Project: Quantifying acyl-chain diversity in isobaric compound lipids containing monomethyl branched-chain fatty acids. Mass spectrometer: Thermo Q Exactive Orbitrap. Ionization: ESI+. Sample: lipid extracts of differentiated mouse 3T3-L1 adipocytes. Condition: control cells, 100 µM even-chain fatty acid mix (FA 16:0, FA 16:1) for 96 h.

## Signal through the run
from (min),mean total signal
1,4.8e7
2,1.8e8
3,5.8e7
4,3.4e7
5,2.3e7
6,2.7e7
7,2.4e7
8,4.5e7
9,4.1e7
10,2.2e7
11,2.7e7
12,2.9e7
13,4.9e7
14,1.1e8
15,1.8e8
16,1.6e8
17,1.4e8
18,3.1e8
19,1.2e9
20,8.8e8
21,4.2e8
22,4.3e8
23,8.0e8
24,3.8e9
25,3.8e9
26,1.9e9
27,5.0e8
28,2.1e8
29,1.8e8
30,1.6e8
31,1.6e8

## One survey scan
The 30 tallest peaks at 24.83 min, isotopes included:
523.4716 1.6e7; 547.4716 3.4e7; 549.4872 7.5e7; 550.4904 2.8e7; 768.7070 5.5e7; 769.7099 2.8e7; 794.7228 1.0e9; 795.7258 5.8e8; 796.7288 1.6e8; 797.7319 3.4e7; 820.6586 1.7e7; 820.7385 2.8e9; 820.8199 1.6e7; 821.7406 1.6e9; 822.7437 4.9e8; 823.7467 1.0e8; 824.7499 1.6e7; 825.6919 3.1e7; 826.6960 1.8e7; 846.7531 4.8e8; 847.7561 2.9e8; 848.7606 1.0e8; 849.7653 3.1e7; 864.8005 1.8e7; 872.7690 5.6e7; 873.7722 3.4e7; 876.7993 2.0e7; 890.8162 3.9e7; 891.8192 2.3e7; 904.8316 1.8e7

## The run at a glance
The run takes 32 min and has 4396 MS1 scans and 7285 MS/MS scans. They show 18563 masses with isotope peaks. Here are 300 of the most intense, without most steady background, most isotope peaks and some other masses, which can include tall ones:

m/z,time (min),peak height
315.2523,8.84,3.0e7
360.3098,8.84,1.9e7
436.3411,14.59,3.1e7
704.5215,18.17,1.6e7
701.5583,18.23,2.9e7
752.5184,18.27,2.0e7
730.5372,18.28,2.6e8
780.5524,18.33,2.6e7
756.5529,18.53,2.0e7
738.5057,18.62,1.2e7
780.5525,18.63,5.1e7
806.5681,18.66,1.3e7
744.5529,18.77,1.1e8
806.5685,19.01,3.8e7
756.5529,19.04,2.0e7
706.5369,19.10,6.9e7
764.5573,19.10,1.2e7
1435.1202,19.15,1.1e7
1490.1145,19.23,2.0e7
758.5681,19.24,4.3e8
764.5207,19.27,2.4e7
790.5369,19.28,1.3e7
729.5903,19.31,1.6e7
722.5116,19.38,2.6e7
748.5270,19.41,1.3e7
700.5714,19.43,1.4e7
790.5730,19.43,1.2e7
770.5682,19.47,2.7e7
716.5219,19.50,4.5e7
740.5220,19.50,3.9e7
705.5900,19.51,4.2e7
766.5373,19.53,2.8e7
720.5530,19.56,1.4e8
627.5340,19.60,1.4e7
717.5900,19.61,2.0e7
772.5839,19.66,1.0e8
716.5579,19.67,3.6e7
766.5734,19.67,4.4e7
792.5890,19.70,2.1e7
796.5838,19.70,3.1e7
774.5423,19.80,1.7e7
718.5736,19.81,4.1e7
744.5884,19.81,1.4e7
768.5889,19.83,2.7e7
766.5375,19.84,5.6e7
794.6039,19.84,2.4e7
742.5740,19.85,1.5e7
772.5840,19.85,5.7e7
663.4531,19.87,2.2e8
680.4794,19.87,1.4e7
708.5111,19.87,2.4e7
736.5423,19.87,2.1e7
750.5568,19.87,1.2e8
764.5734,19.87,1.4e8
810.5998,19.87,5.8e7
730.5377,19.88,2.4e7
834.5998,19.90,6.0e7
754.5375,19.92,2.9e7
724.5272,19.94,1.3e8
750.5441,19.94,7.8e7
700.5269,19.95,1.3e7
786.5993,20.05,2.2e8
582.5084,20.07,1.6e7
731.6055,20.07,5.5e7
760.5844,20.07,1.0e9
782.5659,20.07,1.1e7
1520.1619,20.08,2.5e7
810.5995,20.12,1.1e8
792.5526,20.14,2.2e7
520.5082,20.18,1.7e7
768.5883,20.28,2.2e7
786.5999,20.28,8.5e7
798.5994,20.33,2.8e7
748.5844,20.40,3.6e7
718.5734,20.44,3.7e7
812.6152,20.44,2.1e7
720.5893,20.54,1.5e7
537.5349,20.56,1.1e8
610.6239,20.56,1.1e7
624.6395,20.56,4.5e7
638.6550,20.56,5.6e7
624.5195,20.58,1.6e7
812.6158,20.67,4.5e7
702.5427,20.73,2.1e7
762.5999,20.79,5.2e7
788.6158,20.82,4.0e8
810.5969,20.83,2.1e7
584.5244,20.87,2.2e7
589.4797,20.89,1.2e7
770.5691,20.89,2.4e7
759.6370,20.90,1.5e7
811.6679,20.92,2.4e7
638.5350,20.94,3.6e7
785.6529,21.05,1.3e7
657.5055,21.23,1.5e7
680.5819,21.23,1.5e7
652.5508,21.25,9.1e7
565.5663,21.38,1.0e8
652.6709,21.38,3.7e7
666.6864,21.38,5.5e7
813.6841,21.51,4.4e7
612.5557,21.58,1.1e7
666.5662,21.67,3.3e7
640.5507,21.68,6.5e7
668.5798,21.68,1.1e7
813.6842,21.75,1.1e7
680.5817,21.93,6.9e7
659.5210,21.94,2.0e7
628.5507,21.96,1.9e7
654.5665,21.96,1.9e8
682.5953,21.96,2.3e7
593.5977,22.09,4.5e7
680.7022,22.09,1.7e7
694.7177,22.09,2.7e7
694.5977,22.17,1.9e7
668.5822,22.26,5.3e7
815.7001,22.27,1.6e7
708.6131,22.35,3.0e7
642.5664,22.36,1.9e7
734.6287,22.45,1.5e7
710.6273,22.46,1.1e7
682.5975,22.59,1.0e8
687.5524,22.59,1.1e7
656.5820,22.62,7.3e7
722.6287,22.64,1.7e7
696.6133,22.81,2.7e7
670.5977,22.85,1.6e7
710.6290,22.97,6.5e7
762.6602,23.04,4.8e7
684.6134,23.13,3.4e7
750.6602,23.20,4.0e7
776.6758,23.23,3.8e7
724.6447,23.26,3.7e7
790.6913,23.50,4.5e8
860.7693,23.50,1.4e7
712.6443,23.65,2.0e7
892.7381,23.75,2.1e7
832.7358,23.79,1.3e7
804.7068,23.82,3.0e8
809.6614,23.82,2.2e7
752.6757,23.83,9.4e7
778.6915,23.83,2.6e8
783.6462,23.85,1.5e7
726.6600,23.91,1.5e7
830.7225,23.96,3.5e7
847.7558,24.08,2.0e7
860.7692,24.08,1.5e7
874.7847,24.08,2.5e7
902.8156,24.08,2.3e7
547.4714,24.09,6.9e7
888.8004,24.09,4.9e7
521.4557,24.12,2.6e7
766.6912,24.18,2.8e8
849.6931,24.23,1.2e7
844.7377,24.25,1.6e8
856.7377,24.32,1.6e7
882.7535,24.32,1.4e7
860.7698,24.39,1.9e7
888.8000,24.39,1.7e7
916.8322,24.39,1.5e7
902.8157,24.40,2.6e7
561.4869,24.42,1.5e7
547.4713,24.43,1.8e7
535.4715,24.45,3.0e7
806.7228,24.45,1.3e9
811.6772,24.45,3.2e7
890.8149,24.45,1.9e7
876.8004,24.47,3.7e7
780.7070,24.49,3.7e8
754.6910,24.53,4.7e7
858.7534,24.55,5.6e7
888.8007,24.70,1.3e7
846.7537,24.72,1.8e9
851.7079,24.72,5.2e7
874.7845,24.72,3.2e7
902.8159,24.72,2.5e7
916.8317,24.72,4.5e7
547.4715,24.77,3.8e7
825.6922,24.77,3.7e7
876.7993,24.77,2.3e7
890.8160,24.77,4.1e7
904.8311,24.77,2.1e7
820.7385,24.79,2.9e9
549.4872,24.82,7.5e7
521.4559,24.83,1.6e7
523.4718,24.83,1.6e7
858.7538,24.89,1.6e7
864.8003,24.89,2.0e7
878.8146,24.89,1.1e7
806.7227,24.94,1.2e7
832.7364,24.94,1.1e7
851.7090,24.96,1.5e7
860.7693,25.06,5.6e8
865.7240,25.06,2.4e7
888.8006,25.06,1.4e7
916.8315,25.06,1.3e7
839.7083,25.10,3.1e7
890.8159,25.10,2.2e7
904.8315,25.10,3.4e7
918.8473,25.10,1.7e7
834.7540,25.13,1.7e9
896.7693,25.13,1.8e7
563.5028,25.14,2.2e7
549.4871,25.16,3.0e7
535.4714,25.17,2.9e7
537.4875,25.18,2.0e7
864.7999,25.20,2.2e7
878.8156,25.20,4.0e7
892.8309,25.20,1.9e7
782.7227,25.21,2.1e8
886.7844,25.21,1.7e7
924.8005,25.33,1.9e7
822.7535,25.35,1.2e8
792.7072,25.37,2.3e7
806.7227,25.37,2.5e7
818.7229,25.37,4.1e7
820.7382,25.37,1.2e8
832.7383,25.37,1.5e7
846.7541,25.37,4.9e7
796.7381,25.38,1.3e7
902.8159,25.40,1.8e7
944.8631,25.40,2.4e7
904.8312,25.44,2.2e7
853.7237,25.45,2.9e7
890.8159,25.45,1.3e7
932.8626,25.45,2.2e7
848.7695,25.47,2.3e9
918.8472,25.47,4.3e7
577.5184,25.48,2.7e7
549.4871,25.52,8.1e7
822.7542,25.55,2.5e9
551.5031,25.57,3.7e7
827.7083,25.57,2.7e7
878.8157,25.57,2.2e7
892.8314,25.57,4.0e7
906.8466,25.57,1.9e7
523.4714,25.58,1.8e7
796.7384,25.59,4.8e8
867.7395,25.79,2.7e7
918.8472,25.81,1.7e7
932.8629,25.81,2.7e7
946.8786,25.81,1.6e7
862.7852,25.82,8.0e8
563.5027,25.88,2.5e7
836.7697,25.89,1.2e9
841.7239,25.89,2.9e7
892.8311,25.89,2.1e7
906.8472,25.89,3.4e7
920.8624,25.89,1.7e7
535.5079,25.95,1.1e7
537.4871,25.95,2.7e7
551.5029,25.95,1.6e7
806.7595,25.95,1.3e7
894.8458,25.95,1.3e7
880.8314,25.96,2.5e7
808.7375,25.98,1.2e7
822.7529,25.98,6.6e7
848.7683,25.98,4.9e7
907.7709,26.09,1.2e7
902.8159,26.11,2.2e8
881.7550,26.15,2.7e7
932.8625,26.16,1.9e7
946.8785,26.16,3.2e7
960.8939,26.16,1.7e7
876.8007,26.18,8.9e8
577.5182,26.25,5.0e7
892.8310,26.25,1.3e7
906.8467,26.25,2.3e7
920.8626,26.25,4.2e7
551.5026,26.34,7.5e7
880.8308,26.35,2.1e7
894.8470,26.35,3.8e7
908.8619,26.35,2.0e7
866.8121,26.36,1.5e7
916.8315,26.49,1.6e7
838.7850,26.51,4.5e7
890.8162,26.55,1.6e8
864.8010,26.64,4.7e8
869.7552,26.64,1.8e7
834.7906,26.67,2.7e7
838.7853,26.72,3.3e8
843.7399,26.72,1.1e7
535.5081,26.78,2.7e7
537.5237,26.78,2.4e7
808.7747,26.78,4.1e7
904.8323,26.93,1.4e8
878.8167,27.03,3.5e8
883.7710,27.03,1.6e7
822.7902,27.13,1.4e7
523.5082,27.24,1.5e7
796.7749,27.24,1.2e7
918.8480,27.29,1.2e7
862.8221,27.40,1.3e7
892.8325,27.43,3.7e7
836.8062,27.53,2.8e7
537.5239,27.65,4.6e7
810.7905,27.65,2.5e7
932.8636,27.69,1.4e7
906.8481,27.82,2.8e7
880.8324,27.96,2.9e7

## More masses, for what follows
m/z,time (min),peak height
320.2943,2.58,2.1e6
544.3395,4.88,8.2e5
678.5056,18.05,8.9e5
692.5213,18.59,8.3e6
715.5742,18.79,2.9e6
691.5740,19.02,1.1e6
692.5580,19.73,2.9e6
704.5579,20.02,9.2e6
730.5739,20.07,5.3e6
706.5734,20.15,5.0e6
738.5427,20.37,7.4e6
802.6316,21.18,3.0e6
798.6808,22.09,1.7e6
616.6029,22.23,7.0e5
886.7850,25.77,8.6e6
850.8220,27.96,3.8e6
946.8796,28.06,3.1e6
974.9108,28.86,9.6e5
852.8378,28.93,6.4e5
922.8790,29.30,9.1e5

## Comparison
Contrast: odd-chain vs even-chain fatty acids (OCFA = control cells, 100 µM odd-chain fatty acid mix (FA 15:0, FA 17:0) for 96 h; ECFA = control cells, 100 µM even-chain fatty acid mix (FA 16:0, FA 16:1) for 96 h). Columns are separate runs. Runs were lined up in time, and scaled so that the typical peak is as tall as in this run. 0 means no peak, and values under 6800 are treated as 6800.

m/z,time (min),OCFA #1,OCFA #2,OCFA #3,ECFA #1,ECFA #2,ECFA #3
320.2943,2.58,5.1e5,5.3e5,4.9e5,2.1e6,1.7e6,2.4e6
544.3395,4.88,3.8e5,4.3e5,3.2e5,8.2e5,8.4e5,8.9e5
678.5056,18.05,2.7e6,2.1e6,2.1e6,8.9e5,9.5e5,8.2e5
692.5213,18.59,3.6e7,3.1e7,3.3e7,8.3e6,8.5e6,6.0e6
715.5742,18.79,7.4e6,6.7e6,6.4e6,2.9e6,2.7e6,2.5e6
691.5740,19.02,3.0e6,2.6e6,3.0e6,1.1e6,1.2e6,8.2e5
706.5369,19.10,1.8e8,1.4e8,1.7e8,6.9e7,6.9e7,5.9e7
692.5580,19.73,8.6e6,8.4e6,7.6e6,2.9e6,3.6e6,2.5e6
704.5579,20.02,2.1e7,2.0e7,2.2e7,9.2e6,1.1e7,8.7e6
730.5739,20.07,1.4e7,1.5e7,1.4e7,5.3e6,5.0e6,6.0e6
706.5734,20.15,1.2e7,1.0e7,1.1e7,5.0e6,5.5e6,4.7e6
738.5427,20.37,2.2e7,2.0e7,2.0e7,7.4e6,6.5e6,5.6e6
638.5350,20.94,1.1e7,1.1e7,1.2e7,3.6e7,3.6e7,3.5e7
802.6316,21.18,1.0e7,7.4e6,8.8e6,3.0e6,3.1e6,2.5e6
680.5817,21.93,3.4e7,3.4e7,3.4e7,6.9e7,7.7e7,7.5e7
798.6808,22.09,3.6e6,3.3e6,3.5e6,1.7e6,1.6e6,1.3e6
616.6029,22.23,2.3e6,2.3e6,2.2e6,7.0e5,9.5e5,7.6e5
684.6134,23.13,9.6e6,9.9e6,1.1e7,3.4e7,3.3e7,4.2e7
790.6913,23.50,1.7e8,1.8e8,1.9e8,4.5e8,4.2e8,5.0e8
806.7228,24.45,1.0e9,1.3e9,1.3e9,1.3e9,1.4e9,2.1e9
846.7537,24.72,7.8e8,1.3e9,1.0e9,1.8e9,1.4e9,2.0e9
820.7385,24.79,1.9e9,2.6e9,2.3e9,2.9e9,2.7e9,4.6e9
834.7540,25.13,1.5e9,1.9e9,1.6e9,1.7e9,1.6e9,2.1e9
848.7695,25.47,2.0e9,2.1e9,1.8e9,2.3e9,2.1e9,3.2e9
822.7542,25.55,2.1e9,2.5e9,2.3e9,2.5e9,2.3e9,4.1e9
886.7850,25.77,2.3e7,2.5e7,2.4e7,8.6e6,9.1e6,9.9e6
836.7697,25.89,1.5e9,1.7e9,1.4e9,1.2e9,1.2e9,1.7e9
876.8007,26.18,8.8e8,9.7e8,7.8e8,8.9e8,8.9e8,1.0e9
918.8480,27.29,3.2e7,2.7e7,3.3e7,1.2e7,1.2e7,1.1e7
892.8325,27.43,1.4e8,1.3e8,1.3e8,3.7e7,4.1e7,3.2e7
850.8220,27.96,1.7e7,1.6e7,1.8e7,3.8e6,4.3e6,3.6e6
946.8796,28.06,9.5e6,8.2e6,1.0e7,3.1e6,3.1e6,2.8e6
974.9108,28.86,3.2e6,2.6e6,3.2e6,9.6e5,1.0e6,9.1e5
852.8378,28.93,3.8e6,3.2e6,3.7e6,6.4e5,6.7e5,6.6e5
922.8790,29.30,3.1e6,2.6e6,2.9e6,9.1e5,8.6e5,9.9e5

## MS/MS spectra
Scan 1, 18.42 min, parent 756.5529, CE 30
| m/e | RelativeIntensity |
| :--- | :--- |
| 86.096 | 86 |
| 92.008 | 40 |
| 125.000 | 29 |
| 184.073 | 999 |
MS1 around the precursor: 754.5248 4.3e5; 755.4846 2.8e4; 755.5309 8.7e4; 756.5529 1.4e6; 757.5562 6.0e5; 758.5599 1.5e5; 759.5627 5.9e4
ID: PC 34:3, C42H78NO8P, [M+H]+; phosphatidylcholine by its class-specific fragments.
Assigned peaks: 86.096 = C5H12N+; 184.073 = C5H15NO4P+

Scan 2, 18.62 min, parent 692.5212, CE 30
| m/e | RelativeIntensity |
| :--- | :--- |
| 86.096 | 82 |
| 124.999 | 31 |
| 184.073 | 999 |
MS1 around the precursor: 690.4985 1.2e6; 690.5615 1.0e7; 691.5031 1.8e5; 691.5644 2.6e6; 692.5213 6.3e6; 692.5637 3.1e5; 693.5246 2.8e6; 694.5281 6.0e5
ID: [M+H]+ of PC 29:0, C37H74NO8P (rule-based lipid annotation).
Assigned peaks: 86.096 = C5H12N+; 184.073 = C5H15NO4P+

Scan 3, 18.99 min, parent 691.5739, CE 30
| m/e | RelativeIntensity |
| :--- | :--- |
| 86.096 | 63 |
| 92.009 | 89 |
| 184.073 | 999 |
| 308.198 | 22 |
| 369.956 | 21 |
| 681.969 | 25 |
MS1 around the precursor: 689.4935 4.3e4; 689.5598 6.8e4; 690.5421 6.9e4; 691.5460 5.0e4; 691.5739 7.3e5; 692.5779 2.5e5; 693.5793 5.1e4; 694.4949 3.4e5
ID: Level 3: SM 33:0;O2 | C38H79N2O6P | [M+H]+.
Assigned peaks: 86.096 = C5H12N+; 184.073 = C5H15NO4P+

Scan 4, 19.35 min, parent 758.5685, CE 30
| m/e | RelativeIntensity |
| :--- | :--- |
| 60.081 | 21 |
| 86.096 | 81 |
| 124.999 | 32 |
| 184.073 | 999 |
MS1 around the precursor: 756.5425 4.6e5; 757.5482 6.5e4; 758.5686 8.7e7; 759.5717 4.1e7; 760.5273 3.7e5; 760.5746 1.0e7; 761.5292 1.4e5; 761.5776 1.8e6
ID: Lipid PC 34:2 (C42H80NO8P, [M+H]+); chains and positions are not fixed.
Assigned peaks: 86.096 = C5H12N+; 184.073 = C5H15NO4P+

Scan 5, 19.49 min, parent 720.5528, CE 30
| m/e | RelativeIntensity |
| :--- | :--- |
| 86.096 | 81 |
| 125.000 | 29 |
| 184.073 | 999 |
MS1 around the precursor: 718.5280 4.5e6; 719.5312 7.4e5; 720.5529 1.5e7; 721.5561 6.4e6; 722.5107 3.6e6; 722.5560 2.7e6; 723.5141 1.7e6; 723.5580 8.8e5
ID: [M+H]+ of PC 31:0, C39H78NO8P (rule-based lipid annotation).
Assigned peaks: 86.096 = C5H12N+; 184.073 = C5H15NO4P+

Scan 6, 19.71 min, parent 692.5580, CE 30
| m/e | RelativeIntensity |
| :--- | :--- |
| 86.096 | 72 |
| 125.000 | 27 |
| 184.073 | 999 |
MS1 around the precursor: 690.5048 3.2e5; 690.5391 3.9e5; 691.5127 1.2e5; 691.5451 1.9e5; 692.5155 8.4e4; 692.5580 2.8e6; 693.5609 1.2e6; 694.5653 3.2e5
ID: [M+H]+ of PC O-30:0, C38H78NO7P (rule-based lipid annotation).
Assigned peaks: 86.096 = C5H12N+; 184.073 = C5H15NO4P+

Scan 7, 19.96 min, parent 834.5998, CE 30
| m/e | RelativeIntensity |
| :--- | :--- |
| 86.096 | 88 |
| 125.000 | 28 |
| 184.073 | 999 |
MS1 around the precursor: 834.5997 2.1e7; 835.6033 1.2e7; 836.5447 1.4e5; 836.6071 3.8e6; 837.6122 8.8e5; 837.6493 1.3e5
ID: Lipid PC 40:6 (C48H84NO8P, [M+H]+); chains and positions are not fixed.
Assigned peaks: 86.096 = C5H12N+; 184.073 = C5H15NO4P+

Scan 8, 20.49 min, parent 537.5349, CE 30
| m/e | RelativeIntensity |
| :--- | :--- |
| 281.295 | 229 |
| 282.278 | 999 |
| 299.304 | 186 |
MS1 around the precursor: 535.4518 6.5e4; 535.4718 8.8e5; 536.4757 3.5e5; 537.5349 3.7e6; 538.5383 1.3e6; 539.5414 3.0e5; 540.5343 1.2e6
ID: [M+H]+ of C34H68N2O2; a weak lead is N-[2-(hexadecanoylamino)ethyl]hexadecanamide, CCCCCCCCCCCCCCCC(=O)NCCNC(=O)CCCCCCCCCCCCCCC or something close to it.
Assigned peaks: 281.295 = C18H37N2+; 282.278 = C18H36NO+; 299.304 = C18H39N2O+

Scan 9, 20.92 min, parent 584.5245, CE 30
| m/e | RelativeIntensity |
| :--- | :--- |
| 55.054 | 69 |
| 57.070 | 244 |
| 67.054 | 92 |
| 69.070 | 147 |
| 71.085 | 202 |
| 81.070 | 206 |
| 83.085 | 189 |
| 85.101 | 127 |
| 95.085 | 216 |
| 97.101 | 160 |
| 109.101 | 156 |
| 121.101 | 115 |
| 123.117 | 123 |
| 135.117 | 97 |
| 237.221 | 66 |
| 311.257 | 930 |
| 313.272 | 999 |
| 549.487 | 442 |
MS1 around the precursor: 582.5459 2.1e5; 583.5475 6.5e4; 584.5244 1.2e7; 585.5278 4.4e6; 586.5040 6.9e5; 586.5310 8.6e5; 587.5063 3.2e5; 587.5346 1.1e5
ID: Level 3: DG 16:0_16:1 | C35H66O5 | [M+NH4]+.
Assigned peaks: 55.054 = C4H7+; 57.070 = C4H9+; 67.054 = C5H7+; 69.070 = C5H9+; 71.085 = C5H11+; 81.070 = C6H9+; 83.085 = C6H11+; 85.101 = C6H13+; 95.085 = C7H11+; 97.101 = C7H13+; 109.101 = C8H13+; 121.101 = C9H13+; 123.117 = C9H15+; 135.117 = C10H15+; 237.221 = C16H29O+; 311.257 = C19H35O3+; 313.272 = C19H37O3+; 549.487 = C35H65O4+ (H2O + NH3 lost)

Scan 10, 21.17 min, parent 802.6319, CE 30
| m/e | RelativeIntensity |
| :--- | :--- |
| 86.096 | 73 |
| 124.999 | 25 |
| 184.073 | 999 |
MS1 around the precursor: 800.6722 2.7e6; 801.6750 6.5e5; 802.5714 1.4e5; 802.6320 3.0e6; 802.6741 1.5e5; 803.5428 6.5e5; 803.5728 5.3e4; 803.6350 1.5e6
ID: Fragments are those of a phosphatidylcholine. Mass fits PC 37:1, C45H88NO8P, as [M+H]+.
Assigned peaks: 86.096 = C5H12N+; 184.073 = C5H15NO4P+

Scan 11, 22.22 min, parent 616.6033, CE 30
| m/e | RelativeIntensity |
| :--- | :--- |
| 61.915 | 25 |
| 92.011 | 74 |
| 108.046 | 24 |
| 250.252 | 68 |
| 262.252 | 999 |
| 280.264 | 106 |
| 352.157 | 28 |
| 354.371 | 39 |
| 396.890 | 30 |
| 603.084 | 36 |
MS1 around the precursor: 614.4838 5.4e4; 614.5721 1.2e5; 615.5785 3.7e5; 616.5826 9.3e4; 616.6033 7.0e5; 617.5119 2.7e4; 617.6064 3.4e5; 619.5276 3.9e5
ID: A weak lead: Cer 41:2;O2, C41H79NO3, [M+H-H2O]+.
Assigned peaks: 250.252 = C17H32N+; 262.252 = C18H32N+; 280.264 = C18H34NO+

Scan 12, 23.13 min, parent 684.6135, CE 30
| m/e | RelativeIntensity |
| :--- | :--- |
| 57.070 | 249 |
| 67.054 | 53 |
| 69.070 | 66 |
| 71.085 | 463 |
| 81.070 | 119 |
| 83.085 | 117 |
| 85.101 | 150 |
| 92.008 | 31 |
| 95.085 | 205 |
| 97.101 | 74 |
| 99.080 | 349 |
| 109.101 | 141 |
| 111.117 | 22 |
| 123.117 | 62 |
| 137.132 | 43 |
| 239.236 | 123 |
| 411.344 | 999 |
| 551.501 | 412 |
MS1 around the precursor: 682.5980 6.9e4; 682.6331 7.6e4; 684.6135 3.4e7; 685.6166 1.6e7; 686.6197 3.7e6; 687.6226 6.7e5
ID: [M+NH4]+ of TG 38:0, C41H78O6 (rule-based lipid annotation).
Assigned peaks: 57.070 = C4H9+; 67.054 = C5H7+; 69.070 = C5H9+; 71.085 = C5H11+; 81.070 = C6H9+; 83.085 = C6H11+; 85.101 = C6H13+; 95.085 = C7H11+; 97.101 = C7H13+; 99.080 = C6H11O+; 109.101 = C8H13+; 123.117 = C9H15+; 137.132 = C10H17+; 239.236 = C16H31O+; 411.344 = C25H47O4+; 551.501 = C35H67O4+

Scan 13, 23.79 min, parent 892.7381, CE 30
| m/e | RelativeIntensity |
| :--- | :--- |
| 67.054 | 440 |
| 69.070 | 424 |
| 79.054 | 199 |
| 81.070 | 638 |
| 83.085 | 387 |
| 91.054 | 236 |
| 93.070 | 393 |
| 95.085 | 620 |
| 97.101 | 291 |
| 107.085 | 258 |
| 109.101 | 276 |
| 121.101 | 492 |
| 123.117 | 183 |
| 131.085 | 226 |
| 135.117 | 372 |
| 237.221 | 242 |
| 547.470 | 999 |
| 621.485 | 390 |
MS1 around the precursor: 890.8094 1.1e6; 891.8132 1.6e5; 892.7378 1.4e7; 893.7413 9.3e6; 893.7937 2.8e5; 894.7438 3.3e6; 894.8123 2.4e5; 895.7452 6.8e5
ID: [M+NH4]+ of TG 54:8, C57H94O6 (rule-based lipid annotation).
Assigned peaks: 67.054 = C5H7+; 69.070 = C5H9+; 79.054 = C6H7+; 81.070 = C6H9+; 83.085 = C6H11+; 91.054 = C7H7+; 93.070 = C7H9+; 95.085 = C7H11+; 97.101 = C7H13+; 107.085 = C8H11+; 109.101 = C8H13+; 121.101 = C9H13+; 123.117 = C9H15+; 131.085 = C10H11+; 135.117 = C10H15+; 237.221 = C16H29O+; 547.470 = C35H63O4+; 621.485 = C41H65O4+

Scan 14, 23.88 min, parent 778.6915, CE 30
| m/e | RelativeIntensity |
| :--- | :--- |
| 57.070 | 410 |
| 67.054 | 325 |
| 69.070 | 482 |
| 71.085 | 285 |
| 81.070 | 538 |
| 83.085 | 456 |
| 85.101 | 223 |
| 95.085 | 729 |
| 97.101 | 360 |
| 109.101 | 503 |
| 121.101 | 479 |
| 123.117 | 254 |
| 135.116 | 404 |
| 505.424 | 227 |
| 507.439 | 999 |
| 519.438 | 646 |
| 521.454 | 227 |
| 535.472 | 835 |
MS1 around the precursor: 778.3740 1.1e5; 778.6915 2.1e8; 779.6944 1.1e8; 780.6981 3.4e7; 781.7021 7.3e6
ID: triacylglycerol; TG 45:2; C48H88O6; [M+NH4]+.
Assigned peaks: 57.070 = C4H9+; 67.054 = C5H7+; 69.070 = C5H9+; 71.085 = C5H11+; 81.070 = C6H9+; 83.085 = C6H11+; 85.101 = C6H13+; 95.085 = C7H11+; 97.101 = C7H13+; 109.101 = C8H13+; 121.101 = C9H13+; 123.117 = C9H15+; 135.116 = C10H15+; 505.424 = C32H57O4+; 507.439 = C32H59O4+; 519.438 = C33H59O4+; 521.454 = C33H61O4+; 535.472 = C34H63O4+

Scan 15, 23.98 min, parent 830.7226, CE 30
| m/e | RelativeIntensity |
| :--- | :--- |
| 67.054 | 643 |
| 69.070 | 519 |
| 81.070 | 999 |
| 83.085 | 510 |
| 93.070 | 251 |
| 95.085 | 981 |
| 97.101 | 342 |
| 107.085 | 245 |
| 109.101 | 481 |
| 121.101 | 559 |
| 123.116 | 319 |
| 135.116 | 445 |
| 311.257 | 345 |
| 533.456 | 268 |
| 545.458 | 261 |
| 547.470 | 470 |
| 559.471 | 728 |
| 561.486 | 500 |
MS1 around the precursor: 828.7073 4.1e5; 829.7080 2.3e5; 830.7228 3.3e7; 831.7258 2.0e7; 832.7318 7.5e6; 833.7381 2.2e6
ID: triacylglycerol; TG 49:4; C52H92O6; [M+NH4]+.
Assigned peaks: 67.054 = C5H7+; 69.070 = C5H9+; 81.070 = C6H9+; 83.085 = C6H11+; 93.070 = C7H9+; 95.085 = C7H11+; 97.101 = C7H13+; 107.085 = C8H11+; 109.101 = C8H13+; 121.101 = C9H13+; 123.116 = C9H15+; 135.116 = C10H15+; 311.257 = C19H35O3+; 533.456 = C34H61O4+; 547.470 = C35H63O4+; 559.471 = C36H63O4+; 561.486 = C36H65O4+

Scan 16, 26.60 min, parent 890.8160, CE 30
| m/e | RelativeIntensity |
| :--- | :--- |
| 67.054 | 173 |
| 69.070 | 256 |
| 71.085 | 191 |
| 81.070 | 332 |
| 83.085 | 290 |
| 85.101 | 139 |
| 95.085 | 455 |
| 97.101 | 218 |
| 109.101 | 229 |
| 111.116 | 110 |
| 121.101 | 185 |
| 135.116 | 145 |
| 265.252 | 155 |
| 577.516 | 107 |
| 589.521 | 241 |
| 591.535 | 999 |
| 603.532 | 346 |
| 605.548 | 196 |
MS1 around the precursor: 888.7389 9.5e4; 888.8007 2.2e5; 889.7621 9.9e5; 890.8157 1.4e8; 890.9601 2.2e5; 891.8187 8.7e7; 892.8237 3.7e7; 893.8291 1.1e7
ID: Level 3: TG 53:2 | C56H104O6 | [M+NH4]+.
Assigned peaks: 67.054 = C5H7+; 69.070 = C5H9+; 71.085 = C5H11+; 81.070 = C6H9+; 83.085 = C6H11+; 85.101 = C6H13+; 95.085 = C7H11+; 97.101 = C7H13+; 109.101 = C8H13+; 111.116 = C8H15+; 121.101 = C9H13+; 135.116 = C10H15+; 265.252 = C18H33O+; 577.516 = C37H69O4+; 591.535 = C38H71O4+; 603.532 = C39H71O4+; 605.548 = C39H73O4+

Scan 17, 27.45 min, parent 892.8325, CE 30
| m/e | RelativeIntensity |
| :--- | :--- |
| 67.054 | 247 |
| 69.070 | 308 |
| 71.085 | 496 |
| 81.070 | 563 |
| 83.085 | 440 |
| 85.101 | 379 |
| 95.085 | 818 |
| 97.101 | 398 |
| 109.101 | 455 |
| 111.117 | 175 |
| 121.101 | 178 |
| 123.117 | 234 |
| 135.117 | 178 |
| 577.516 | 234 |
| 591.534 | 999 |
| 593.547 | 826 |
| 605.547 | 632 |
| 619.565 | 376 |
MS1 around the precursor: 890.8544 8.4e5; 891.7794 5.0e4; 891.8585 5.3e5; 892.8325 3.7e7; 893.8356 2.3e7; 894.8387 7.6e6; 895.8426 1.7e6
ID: Lipid: TG 53:1 (C56H106O6, [M+NH4]+).
Assigned peaks: 67.054 = C5H7+; 69.070 = C5H9+; 71.085 = C5H11+; 81.070 = C6H9+; 83.085 = C6H11+; 85.101 = C6H13+; 95.085 = C7H11+; 97.101 = C7H13+; 109.101 = C8H13+; 111.117 = C8H15+; 121.101 = C9H13+; 123.117 = C9H15+; 135.117 = C10H15+; 577.516 = C37H69O4+; 591.534 = C38H71O4+; 605.547 = C39H73O4+; 619.565 = C40H75O4+

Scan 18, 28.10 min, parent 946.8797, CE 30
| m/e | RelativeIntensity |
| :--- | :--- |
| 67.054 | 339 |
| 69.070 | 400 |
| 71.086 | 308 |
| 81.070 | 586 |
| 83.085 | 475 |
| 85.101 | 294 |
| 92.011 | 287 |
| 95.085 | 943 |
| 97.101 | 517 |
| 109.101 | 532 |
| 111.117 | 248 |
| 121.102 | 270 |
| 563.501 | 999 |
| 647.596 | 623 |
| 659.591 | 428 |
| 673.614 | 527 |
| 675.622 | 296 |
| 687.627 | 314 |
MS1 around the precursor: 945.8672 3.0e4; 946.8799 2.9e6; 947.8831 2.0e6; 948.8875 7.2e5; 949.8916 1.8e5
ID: [M+NH4]+ of TG 57:2, C60H112O6 (rule-based lipid annotation).
Assigned peaks: 67.054 = C5H7+; 69.070 = C5H9+; 71.086 = C5H11+; 81.070 = C6H9+; 83.085 = C6H11+; 85.101 = C6H13+; 95.085 = C7H11+; 97.101 = C7H13+; 109.101 = C8H13+; 111.117 = C8H15+; 121.102 = C9H13+; 563.501 = C36H67O4+; 647.596 = C42H79O4+; 687.627 = C45H83O4+

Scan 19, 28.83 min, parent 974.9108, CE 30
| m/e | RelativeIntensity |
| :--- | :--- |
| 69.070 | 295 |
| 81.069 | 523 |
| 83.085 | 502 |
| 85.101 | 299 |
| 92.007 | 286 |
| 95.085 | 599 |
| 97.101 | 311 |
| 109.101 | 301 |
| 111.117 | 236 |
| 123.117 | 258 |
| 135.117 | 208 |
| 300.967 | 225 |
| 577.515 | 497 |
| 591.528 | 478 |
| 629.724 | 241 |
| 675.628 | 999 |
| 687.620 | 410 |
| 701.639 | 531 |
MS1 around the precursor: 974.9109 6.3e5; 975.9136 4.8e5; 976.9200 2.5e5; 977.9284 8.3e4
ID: triacylglycerol; TG 59:2; C62H116O6; [M+NH4]+.
Assigned peaks: 69.070 = C5H9+; 81.069 = C6H9+; 83.085 = C6H11+; 85.101 = C6H13+; 95.085 = C7H11+; 97.101 = C7H13+; 109.101 = C8H13+; 111.117 = C8H15+; 123.117 = C9H15+; 135.117 = C10H15+; 675.628 = C44H83O4+

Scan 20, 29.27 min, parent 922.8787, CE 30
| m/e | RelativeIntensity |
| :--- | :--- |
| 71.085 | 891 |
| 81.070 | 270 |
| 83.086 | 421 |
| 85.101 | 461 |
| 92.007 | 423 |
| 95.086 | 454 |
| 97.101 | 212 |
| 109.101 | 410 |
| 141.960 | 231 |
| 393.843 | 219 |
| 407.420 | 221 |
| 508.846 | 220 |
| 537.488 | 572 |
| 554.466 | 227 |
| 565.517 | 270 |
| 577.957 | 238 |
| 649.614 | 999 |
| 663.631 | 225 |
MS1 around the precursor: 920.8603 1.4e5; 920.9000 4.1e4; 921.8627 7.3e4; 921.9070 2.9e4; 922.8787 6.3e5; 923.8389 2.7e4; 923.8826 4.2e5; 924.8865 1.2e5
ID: triacylglycerol; TG 55:0; C58H112O6; [M+NH4]+. Only the total of carbons and double bonds is known.
Assigned peaks: 71.085 = C5H11+; 81.070 = C6H9+; 83.086 = C6H11+; 85.101 = C6H13+; 95.086 = C7H11+; 97.101 = C7H13+; 109.101 = C8H13+; 537.488 = C34H65O4+; 565.517 = C36H69O4+

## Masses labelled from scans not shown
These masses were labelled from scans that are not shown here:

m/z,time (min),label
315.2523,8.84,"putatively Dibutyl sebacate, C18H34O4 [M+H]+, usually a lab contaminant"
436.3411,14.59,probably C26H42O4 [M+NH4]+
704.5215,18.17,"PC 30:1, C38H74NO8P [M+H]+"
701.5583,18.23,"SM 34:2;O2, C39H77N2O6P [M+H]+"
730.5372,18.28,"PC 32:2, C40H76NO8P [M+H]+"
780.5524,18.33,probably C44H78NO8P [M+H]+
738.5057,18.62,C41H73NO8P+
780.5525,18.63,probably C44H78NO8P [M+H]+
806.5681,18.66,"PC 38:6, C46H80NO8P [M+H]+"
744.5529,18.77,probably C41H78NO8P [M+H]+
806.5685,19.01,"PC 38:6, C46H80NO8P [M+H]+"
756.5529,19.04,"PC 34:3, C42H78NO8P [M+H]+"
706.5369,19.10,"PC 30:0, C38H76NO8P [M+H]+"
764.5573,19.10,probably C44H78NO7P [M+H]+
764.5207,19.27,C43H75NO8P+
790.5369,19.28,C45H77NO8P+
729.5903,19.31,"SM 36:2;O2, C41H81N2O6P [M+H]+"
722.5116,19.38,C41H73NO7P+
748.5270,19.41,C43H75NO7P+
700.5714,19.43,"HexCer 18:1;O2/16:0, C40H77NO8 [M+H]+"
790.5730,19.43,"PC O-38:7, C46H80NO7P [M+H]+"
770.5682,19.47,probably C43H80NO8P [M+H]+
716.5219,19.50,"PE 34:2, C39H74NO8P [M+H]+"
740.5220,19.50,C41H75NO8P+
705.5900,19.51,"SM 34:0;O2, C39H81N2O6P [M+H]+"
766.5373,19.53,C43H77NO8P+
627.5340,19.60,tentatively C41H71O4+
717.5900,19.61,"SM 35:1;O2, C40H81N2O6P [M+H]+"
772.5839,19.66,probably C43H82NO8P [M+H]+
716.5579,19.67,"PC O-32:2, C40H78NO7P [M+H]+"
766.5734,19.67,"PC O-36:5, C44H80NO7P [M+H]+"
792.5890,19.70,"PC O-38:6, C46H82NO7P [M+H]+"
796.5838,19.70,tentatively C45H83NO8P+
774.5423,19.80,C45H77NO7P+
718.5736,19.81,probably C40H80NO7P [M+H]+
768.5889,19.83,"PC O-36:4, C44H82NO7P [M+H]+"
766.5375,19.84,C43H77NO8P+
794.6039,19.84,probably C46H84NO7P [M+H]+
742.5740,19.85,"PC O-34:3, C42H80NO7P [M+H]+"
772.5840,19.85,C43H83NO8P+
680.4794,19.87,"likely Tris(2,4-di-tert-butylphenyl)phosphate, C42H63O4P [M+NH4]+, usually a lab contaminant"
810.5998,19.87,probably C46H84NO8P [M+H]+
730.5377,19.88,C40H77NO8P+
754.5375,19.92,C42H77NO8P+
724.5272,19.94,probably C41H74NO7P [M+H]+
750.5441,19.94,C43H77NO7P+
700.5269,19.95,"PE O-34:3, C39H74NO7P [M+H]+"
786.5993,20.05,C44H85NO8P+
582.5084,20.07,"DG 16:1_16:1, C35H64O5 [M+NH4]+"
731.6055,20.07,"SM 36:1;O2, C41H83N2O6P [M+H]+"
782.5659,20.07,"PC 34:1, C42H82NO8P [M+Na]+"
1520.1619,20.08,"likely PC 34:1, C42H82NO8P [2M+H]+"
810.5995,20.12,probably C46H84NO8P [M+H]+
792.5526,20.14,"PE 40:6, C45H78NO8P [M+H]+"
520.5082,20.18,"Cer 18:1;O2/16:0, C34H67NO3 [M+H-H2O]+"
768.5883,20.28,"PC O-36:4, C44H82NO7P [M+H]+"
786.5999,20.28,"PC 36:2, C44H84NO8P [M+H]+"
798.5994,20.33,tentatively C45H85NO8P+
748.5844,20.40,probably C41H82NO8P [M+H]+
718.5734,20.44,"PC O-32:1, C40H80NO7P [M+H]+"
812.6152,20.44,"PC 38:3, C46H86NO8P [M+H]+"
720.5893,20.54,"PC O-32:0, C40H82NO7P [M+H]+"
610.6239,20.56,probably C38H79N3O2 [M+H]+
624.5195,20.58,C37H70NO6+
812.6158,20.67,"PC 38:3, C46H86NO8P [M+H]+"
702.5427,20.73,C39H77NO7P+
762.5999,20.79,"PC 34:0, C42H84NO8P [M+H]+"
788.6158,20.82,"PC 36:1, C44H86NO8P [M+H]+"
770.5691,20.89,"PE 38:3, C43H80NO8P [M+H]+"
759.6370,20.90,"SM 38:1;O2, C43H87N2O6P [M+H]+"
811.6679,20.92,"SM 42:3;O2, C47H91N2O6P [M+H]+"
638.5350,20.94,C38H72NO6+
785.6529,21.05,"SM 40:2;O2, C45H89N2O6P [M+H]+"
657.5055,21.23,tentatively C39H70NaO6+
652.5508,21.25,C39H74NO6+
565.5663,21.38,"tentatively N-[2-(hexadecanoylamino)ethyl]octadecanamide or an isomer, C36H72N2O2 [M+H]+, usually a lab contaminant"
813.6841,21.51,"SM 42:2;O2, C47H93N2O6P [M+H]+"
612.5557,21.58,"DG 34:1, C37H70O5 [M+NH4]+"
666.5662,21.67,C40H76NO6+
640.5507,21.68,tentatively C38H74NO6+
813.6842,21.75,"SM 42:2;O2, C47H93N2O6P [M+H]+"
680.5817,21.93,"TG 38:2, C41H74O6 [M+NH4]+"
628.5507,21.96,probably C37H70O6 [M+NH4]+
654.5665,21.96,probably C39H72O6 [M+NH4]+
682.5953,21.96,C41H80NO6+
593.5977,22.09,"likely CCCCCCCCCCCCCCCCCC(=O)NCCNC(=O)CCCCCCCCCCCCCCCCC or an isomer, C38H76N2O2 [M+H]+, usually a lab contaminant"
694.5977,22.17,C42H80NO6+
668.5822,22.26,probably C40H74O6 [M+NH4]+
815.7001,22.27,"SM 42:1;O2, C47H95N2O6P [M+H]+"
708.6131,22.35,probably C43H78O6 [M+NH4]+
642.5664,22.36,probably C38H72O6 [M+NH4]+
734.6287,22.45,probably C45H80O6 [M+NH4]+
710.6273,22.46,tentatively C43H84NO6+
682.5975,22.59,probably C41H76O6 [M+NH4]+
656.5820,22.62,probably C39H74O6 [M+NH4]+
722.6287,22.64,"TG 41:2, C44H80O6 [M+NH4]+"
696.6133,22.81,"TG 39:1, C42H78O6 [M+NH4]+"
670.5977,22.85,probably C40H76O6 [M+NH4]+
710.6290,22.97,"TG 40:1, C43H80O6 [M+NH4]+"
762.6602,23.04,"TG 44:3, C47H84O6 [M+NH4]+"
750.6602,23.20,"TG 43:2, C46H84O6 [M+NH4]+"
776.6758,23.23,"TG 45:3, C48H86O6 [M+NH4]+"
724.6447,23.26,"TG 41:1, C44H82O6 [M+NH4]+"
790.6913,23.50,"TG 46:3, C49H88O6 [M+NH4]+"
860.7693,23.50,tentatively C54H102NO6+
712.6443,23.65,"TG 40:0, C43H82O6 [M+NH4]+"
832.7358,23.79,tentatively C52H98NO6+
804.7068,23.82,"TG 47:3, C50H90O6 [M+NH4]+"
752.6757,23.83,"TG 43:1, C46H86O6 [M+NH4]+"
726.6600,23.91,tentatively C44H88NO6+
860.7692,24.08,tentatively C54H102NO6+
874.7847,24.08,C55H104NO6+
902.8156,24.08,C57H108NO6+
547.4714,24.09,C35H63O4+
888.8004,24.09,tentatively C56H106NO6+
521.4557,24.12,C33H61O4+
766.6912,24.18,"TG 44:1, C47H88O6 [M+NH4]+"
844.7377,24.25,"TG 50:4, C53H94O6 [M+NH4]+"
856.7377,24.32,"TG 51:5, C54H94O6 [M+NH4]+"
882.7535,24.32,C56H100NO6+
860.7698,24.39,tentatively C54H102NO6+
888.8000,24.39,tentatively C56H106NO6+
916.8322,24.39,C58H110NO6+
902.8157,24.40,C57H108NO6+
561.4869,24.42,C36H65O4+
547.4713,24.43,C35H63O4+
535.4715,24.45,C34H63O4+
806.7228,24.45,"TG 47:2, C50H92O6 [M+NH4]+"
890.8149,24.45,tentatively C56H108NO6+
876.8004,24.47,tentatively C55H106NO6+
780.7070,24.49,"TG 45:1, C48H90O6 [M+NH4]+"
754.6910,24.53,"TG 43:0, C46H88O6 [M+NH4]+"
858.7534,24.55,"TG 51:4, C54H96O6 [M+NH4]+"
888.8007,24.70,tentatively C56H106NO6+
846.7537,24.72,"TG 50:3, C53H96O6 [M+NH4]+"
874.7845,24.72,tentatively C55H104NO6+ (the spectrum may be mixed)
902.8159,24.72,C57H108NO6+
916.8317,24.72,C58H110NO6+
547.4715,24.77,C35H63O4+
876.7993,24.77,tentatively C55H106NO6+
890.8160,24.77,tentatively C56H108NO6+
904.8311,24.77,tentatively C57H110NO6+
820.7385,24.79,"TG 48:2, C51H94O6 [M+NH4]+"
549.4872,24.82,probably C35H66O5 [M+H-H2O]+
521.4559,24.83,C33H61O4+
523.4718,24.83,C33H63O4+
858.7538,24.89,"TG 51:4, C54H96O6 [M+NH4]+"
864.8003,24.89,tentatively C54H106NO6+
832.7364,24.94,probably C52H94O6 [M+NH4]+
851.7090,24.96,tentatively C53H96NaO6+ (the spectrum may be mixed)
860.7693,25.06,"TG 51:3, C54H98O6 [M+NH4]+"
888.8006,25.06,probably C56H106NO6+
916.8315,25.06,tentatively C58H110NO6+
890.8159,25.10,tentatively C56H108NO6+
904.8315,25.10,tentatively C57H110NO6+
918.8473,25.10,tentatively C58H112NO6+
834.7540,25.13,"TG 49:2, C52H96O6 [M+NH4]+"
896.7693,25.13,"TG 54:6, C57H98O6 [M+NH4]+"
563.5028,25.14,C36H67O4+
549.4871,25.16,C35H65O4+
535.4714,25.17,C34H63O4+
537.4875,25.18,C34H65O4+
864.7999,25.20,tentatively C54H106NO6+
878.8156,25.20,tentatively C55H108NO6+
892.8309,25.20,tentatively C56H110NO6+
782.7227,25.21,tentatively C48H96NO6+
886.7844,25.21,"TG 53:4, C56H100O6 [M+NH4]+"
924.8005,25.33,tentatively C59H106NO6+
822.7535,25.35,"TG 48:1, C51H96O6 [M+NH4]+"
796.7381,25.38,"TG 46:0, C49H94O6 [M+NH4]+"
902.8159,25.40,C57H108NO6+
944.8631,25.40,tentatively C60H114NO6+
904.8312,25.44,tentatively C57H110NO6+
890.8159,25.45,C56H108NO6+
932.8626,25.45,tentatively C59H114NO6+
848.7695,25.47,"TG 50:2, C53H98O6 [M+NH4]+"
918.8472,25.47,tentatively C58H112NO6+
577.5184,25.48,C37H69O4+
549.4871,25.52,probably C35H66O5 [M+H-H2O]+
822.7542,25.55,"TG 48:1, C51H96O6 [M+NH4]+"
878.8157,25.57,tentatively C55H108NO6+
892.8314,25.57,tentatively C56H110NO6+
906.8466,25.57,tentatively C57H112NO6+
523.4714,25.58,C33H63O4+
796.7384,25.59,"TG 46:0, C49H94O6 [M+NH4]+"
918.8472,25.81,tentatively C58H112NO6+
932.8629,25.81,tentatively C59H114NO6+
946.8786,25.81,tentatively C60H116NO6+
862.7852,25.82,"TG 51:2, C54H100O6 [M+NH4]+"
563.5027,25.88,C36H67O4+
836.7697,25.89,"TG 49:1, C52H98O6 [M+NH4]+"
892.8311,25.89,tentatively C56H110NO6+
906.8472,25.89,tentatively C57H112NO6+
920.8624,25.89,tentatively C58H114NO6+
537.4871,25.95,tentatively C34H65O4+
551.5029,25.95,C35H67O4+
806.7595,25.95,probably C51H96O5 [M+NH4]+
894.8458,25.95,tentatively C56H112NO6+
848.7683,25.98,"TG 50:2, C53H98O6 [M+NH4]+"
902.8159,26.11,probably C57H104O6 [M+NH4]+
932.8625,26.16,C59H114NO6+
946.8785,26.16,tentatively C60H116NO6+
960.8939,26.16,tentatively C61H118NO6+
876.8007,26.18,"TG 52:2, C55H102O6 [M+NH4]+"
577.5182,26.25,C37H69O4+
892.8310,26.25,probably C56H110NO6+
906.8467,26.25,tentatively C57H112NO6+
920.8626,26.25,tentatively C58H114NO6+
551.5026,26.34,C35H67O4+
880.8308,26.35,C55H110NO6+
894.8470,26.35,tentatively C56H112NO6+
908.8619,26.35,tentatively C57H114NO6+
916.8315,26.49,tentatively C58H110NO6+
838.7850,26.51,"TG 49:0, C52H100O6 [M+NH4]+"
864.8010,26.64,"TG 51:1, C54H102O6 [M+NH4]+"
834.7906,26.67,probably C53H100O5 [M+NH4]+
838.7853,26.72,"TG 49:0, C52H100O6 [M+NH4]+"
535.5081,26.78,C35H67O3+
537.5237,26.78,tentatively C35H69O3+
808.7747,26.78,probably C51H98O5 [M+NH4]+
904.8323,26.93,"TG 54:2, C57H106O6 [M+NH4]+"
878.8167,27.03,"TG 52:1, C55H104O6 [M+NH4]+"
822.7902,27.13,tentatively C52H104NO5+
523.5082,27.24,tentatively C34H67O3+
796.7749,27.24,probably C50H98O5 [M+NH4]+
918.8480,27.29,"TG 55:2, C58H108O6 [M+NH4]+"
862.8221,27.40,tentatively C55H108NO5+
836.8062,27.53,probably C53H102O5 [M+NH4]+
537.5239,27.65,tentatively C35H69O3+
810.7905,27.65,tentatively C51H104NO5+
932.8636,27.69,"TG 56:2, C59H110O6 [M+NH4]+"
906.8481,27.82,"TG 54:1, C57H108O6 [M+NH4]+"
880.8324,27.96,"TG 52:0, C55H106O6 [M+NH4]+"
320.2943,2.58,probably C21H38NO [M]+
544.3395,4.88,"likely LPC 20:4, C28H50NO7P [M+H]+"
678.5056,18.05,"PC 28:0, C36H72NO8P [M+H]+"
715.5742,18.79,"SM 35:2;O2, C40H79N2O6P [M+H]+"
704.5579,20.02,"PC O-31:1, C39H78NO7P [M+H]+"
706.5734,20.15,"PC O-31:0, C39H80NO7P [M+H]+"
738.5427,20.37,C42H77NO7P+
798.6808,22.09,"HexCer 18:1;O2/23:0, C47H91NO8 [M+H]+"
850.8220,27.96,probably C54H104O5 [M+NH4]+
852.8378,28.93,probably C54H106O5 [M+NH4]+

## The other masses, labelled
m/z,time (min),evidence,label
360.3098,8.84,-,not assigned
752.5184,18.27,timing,probably [M+Na]+ of the molecule that gives 730.5372 (PC 32:2)
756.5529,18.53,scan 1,"PC 34:3, C42H78NO8P [M+H]+"
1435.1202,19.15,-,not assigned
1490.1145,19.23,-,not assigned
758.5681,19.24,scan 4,"PC 34:2, C42H80NO8P [M+H]+"
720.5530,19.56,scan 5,"PC 31:0, C39H78NO8P [M+H]+"
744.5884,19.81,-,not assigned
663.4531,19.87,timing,"probably [M+H]+ of the molecule that gives 680.4794 (likely Tris(2,4-di-tert-butylphenyl)phosphate), usually a lab contaminant"
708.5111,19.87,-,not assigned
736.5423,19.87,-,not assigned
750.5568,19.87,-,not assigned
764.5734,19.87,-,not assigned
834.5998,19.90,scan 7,"PC 40:6, C48H84NO8P [M+H]+"
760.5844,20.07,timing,probably [M+H]+ of the molecule that gives 782.5659 (PC 34:1)
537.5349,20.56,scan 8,"tentatively N-[2-(hexadecanoylamino)ethyl]hexadecanamide or an isomer, C34H68N2O2 [M+H]+, usually a lab contaminant"
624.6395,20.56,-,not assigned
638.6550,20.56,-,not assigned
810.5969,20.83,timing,probably [M+Na]+ of the molecule that gives 788.6158 (PC 36:1)
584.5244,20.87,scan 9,"DG 16:0_16:1, C35H66O5 [M+NH4]+"
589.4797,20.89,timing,probably [M+Na]+ of the molecule that gives 584.5244 (DG 16:0_16:1)
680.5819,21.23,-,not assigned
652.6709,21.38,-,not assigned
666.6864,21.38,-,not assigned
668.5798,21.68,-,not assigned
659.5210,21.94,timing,probably [M+Na]+ of the molecule that gives 654.5665 (C39H72O6)
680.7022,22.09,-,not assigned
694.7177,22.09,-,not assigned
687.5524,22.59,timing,probably [M+Na]+ of the molecule that gives 682.5975 (C41H76O6)
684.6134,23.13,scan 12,"TG 38:0, C41H78O6 [M+NH4]+"
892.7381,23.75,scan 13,"TG 54:8, C57H94O6 [M+NH4]+"
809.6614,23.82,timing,probably [M+Na]+ of the molecule that gives 804.7068 (TG 47:3)
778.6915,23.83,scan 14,"TG 45:2, C48H88O6 [M+NH4]+"
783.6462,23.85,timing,probably [M+Na]+ of the molecule that gives 778.6915 (TG 45:2)
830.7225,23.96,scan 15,"TG 49:4, C52H92O6 [M+NH4]+"
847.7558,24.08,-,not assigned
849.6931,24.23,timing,probably [M+Na]+ of the molecule that gives 844.7377 (TG 50:4)
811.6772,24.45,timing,probably [M+Na]+ of the molecule that gives 806.7228 (TG 47:2)
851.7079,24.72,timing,probably [M+Na]+ of the molecule that gives 846.7537 (TG 50:3)
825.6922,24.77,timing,probably [M+Na]+ of the molecule that gives 820.7385 (TG 48:2)
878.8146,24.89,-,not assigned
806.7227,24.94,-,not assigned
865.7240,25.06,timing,probably [M+Na]+ of the molecule that gives 860.7693 (TG 51:3)
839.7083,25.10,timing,probably [M+Na]+ of the molecule that gives 834.7540 (TG 49:2)
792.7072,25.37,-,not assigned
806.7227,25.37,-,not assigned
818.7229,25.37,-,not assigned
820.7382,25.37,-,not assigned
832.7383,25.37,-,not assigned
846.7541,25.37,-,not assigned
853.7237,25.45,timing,probably [M+Na]+ of the molecule that gives 848.7695 (TG 50:2)
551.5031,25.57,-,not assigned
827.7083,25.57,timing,probably [M+Na]+ of the molecule that gives 822.7542 (TG 48:1)
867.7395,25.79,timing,probably [M+Na]+ of the molecule that gives 862.7852 (TG 51:2)
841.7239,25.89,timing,probably [M+Na]+ of the molecule that gives 836.7697 (TG 49:1)
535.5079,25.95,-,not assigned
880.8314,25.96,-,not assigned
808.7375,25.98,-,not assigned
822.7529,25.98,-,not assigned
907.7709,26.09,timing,probably [M+Na]+ of the molecule that gives 902.8159 (C57H104O6)
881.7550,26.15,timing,probably [M+Na]+ of the molecule that gives 876.8007 (TG 52:2)
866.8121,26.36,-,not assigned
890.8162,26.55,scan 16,"TG 53:2, C56H104O6 [M+NH4]+"
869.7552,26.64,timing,probably [M+Na]+ of the molecule that gives 864.8010 (TG 51:1)
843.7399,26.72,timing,probably [M+Na]+ of the molecule that gives 838.7853 (TG 49:0)
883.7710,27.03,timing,probably [M+Na]+ of the molecule that gives 878.8167 (TG 52:1)
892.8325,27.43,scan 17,"TG 53:1, C56H106O6 [M+NH4]+"
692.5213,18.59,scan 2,"PC 29:0, C37H74NO8P [M+H]+"
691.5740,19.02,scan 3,"SM 33:0;O2, C38H79N2O6P [M+H]+"
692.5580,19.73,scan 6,"PC O-30:0, C38H78NO7P [M+H]+"
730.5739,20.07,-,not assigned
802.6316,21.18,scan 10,"PC 37:1, C45H88NO8P [M+H]+"
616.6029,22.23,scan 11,"tentatively Cer 41:2;O2, C41H79NO3 [M+H-H2O]+"
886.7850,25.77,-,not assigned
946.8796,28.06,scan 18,"TG 57:2, C60H112O6 [M+NH4]+"
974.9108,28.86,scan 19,"TG 59:2, C62H116O6 [M+NH4]+"
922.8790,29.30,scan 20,"TG 55:0, C58H112O6 [M+NH4]+"

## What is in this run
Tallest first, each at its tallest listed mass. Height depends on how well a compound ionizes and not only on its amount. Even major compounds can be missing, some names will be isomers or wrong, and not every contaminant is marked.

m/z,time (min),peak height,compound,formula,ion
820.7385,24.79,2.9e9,TG 48:2,C51H94O6,[M+NH4]+
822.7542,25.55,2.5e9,TG 48:1,C51H96O6,[M+NH4]+
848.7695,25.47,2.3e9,TG 50:2,C53H98O6,[M+NH4]+
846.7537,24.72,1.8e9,TG 50:3,C53H96O6,[M+NH4]+
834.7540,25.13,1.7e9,TG 49:2,C52H96O6,[M+NH4]+
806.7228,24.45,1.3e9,TG 47:2,C50H92O6,[M+NH4]+
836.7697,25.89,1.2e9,TG 49:1,C52H98O6,[M+NH4]+
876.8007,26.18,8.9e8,TG 52:2,C55H102O6,[M+NH4]+
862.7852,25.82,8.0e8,TG 51:2,C54H100O6,[M+NH4]+
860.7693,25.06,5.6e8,TG 51:3,C54H98O6,[M+NH4]+
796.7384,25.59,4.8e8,TG 46:0,C49H94O6,[M+NH4]+
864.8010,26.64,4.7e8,TG 51:1,C54H102O6,[M+NH4]+
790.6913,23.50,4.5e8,TG 46:3,C49H88O6,[M+NH4]+
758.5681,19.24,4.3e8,PC 34:2,C42H80NO8P,[M+H]+
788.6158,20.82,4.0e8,PC 36:1,C44H86NO8P,[M+H]+
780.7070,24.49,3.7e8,TG 45:1,C48H90O6,[M+NH4]+
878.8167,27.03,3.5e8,TG 52:1,C55H104O6,[M+NH4]+
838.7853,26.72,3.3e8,TG 49:0,C52H100O6,[M+NH4]+
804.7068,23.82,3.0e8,TG 47:3,C50H90O6,[M+NH4]+
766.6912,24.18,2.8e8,TG 44:1,C47H88O6,[M+NH4]+
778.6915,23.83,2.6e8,TG 45:2,C48H88O6,[M+NH4]+
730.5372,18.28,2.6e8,PC 32:2,C40H76NO8P,[M+H]+
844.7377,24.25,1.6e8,TG 50:4,C53H94O6,[M+NH4]+
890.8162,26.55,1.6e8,TG 53:2,C56H104O6,[M+NH4]+
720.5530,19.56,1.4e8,PC 31:0,C39H78NO8P,[M+H]+
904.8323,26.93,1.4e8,TG 54:2,C57H106O6,[M+NH4]+
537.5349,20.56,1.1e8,"tentatively N-[2-(hexadecanoylamino)ethyl]hexadecanamide or an isomer, usually a lab contaminant",C34H68N2O2,[M+H]+
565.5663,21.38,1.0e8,"tentatively N-[2-(hexadecanoylamino)ethyl]octadecanamide or an isomer, usually a lab contaminant",C36H72N2O2,[M+H]+
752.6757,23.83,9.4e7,TG 43:1,C46H86O6,[M+NH4]+
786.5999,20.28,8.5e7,PC 36:2,C44H84NO8P,[M+H]+
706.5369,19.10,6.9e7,PC 30:0,C38H76NO8P,[M+H]+
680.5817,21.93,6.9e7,TG 38:2,C41H74O6,[M+NH4]+
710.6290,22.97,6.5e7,TG 40:1,C43H80O6,[M+NH4]+
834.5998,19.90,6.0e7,PC 40:6,C48H84NO8P,[M+H]+
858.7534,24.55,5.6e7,TG 51:4,C54H96O6,[M+NH4]+
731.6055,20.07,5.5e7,SM 36:1;O2,C41H83N2O6P,[M+H]+
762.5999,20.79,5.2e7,PC 34:0,C42H84NO8P,[M+H]+
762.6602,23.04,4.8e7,TG 44:3,C47H84O6,[M+NH4]+
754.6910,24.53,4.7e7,TG 43:0,C46H88O6,[M+NH4]+
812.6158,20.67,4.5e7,PC 38:3,C46H86NO8P,[M+H]+
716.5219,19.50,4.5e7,PE 34:2,C39H74NO8P,[M+H]+
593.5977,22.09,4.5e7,"likely CCCCCCCCCCCCCCCCCC(=O)NCCNC(=O)CCCCCCCCCCCCCCCCC or an isomer, usually a lab contaminant",C38H76N2O2,[M+H]+
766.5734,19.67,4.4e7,PC O-36:5,C44H80NO7P,[M+H]+
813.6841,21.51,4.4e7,SM 42:2;O2,C47H93N2O6P,[M+H]+
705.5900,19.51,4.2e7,SM 34:0;O2,C39H81N2O6P,[M+H]+
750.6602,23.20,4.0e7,TG 43:2,C46H84O6,[M+NH4]+
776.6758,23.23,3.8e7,TG 45:3,C48H86O6,[M+NH4]+
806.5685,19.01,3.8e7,PC 38:6,C46H80NO8P,[M+H]+
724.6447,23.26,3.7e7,TG 41:1,C44H82O6,[M+NH4]+
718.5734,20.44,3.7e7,PC O-32:1,C40H80NO7P,[M+H]+
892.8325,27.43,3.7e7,TG 53:1,C56H106O6,[M+NH4]+
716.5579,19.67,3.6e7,PC O-32:2,C40H78NO7P,[M+H]+
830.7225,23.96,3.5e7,TG 49:4,C52H92O6,[M+NH4]+
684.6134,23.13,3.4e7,TG 38:0,C41H78O6,[M+NH4]+
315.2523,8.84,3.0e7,"putatively Dibutyl sebacate, usually a lab contaminant",C18H34O4,[M+H]+
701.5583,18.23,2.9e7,SM 34:2;O2,C39H77N2O6P,[M+H]+
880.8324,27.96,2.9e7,TG 52:0,C55H106O6,[M+NH4]+
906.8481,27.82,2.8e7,TG 54:1,C57H108O6,[M+NH4]+
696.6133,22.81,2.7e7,TG 39:1,C42H78O6,[M+NH4]+
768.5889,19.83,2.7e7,PC O-36:4,C44H82NO7P,[M+H]+
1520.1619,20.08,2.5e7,likely PC 34:1,C42H82NO8P,[2M+H]+
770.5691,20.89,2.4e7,PE 38:3,C43H80NO8P,[M+H]+
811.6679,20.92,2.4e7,SM 42:3;O2,C47H91N2O6P,[M+H]+
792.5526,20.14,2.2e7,PE 40:6,C45H78NO8P,[M+H]+
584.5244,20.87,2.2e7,DG 16:0_16:1,C35H66O5,[M+NH4]+
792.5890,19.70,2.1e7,PC O-38:6,C46H82NO7P,[M+H]+
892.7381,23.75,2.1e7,TG 54:8,C57H94O6,[M+NH4]+
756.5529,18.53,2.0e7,PC 34:3,C42H78NO8P,[M+H]+
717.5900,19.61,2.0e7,SM 35:1;O2,C40H81N2O6P,[M+H]+
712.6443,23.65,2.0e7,TG 40:0,C43H82O6,[M+NH4]+

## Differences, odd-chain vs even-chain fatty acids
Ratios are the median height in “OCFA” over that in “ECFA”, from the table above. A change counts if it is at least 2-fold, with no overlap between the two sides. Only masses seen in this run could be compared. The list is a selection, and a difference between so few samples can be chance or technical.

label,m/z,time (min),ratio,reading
probably C54H106O5 [M+NH4]+,852.8378,28.93,5.6,higher in OCFA
probably C54H104O5 [M+NH4]+,850.8220,27.96,4.5,higher in OCFA
"PC 29:0, C37H74NO8P [M+H]+",692.5213,18.59,3.98,higher in OCFA
"TG 53:1, C56H106O6 [M+NH4]+",892.8325,27.43,3.5,higher in OCFA
"TG 59:2, C62H116O6 [M+NH4]+",974.9108,28.86,3.3,higher in OCFA
"TG 55:0, C58H112O6 [M+NH4]+",922.8790,29.30,3.2,higher in OCFA
C42H77NO7P+,738.5427,20.37,3.1,higher in OCFA
"TG 57:2, C60H112O6 [M+NH4]+",946.8796,28.06,3.1,higher in OCFA
"tentatively Cer 41:2;O2, C41H79NO3 [M+H-H2O]+",616.6029,22.23,3,higher in OCFA
"PC 37:1, C45H88NO8P [M+H]+",802.6316,21.18,2.9,higher in OCFA
"PC O-30:0, C38H78NO7P [M+H]+",692.5580,19.73,2.9,higher in OCFA
"SM 33:0;O2, C38H79N2O6P [M+H]+",691.5740,19.02,2.7,higher in OCFA
"TG 55:2, C58H108O6 [M+NH4]+",918.8480,27.29,2.7,higher in OCFA
not assigned,730.5739,20.07,2.6,higher in OCFA
not assigned,886.7850,25.77,2.6,higher in OCFA
"SM 35:2;O2, C40H79N2O6P [M+H]+",715.5742,18.79,2.5,higher in OCFA
"PC 30:0, C38H76NO8P [M+H]+",706.5369,19.10,2.5,higher in OCFA
"PC 28:0, C36H72NO8P [M+H]+",678.5056,18.05,2.4,higher in OCFA
"PC O-31:1, C39H78NO7P [M+H]+",704.5579,20.02,2.3,higher in OCFA
"PC O-31:0, C39H80NO7P [M+H]+",706.5734,20.15,2.2,higher in OCFA
"HexCer 18:1;O2/23:0, C47H91NO8 [M+H]+",798.6808,22.09,2.2,higher in OCFA
"TG 49:1, C52H98O6 [M+NH4]+",836.7697,25.89,1.2,no clear change
"TG 52:2, C55H102O6 [M+NH4]+",876.8007,26.18,0.99,no clear change
"TG 49:2, C52H96O6 [M+NH4]+",834.7540,25.13,0.94,no clear change
"TG 47:2, C50H92O6 [M+NH4]+",806.7228,24.45,0.93,no clear change
"TG 48:1, C51H96O6 [M+NH4]+",822.7542,25.55,0.92,no clear change
"TG 50:2, C53H98O6 [M+NH4]+",848.7695,25.47,0.87,no clear change
"TG 48:2, C51H94O6 [M+NH4]+",820.7385,24.79,0.79,no clear change
"TG 50:3, C53H96O6 [M+NH4]+",846.7537,24.72,0.56,no clear change
"TG 38:2, C41H74O6 [M+NH4]+",680.5817,21.93,0.45,lower in OCFA
"likely LPC 20:4, C28H50NO7P [M+H]+",544.3395,4.88,0.45,lower in OCFA
"TG 46:3, C49H88O6 [M+NH4]+",790.6913,23.50,0.4,lower in OCFA
C38H72NO6+,638.5350,20.94,0.31,lower in OCFA
"TG 38:0, C41H78O6 [M+NH4]+",684.6134,23.13,0.29,lower in OCFA
probably C21H38NO [M]+,320.2943,2.58,0.24,lower in OCFA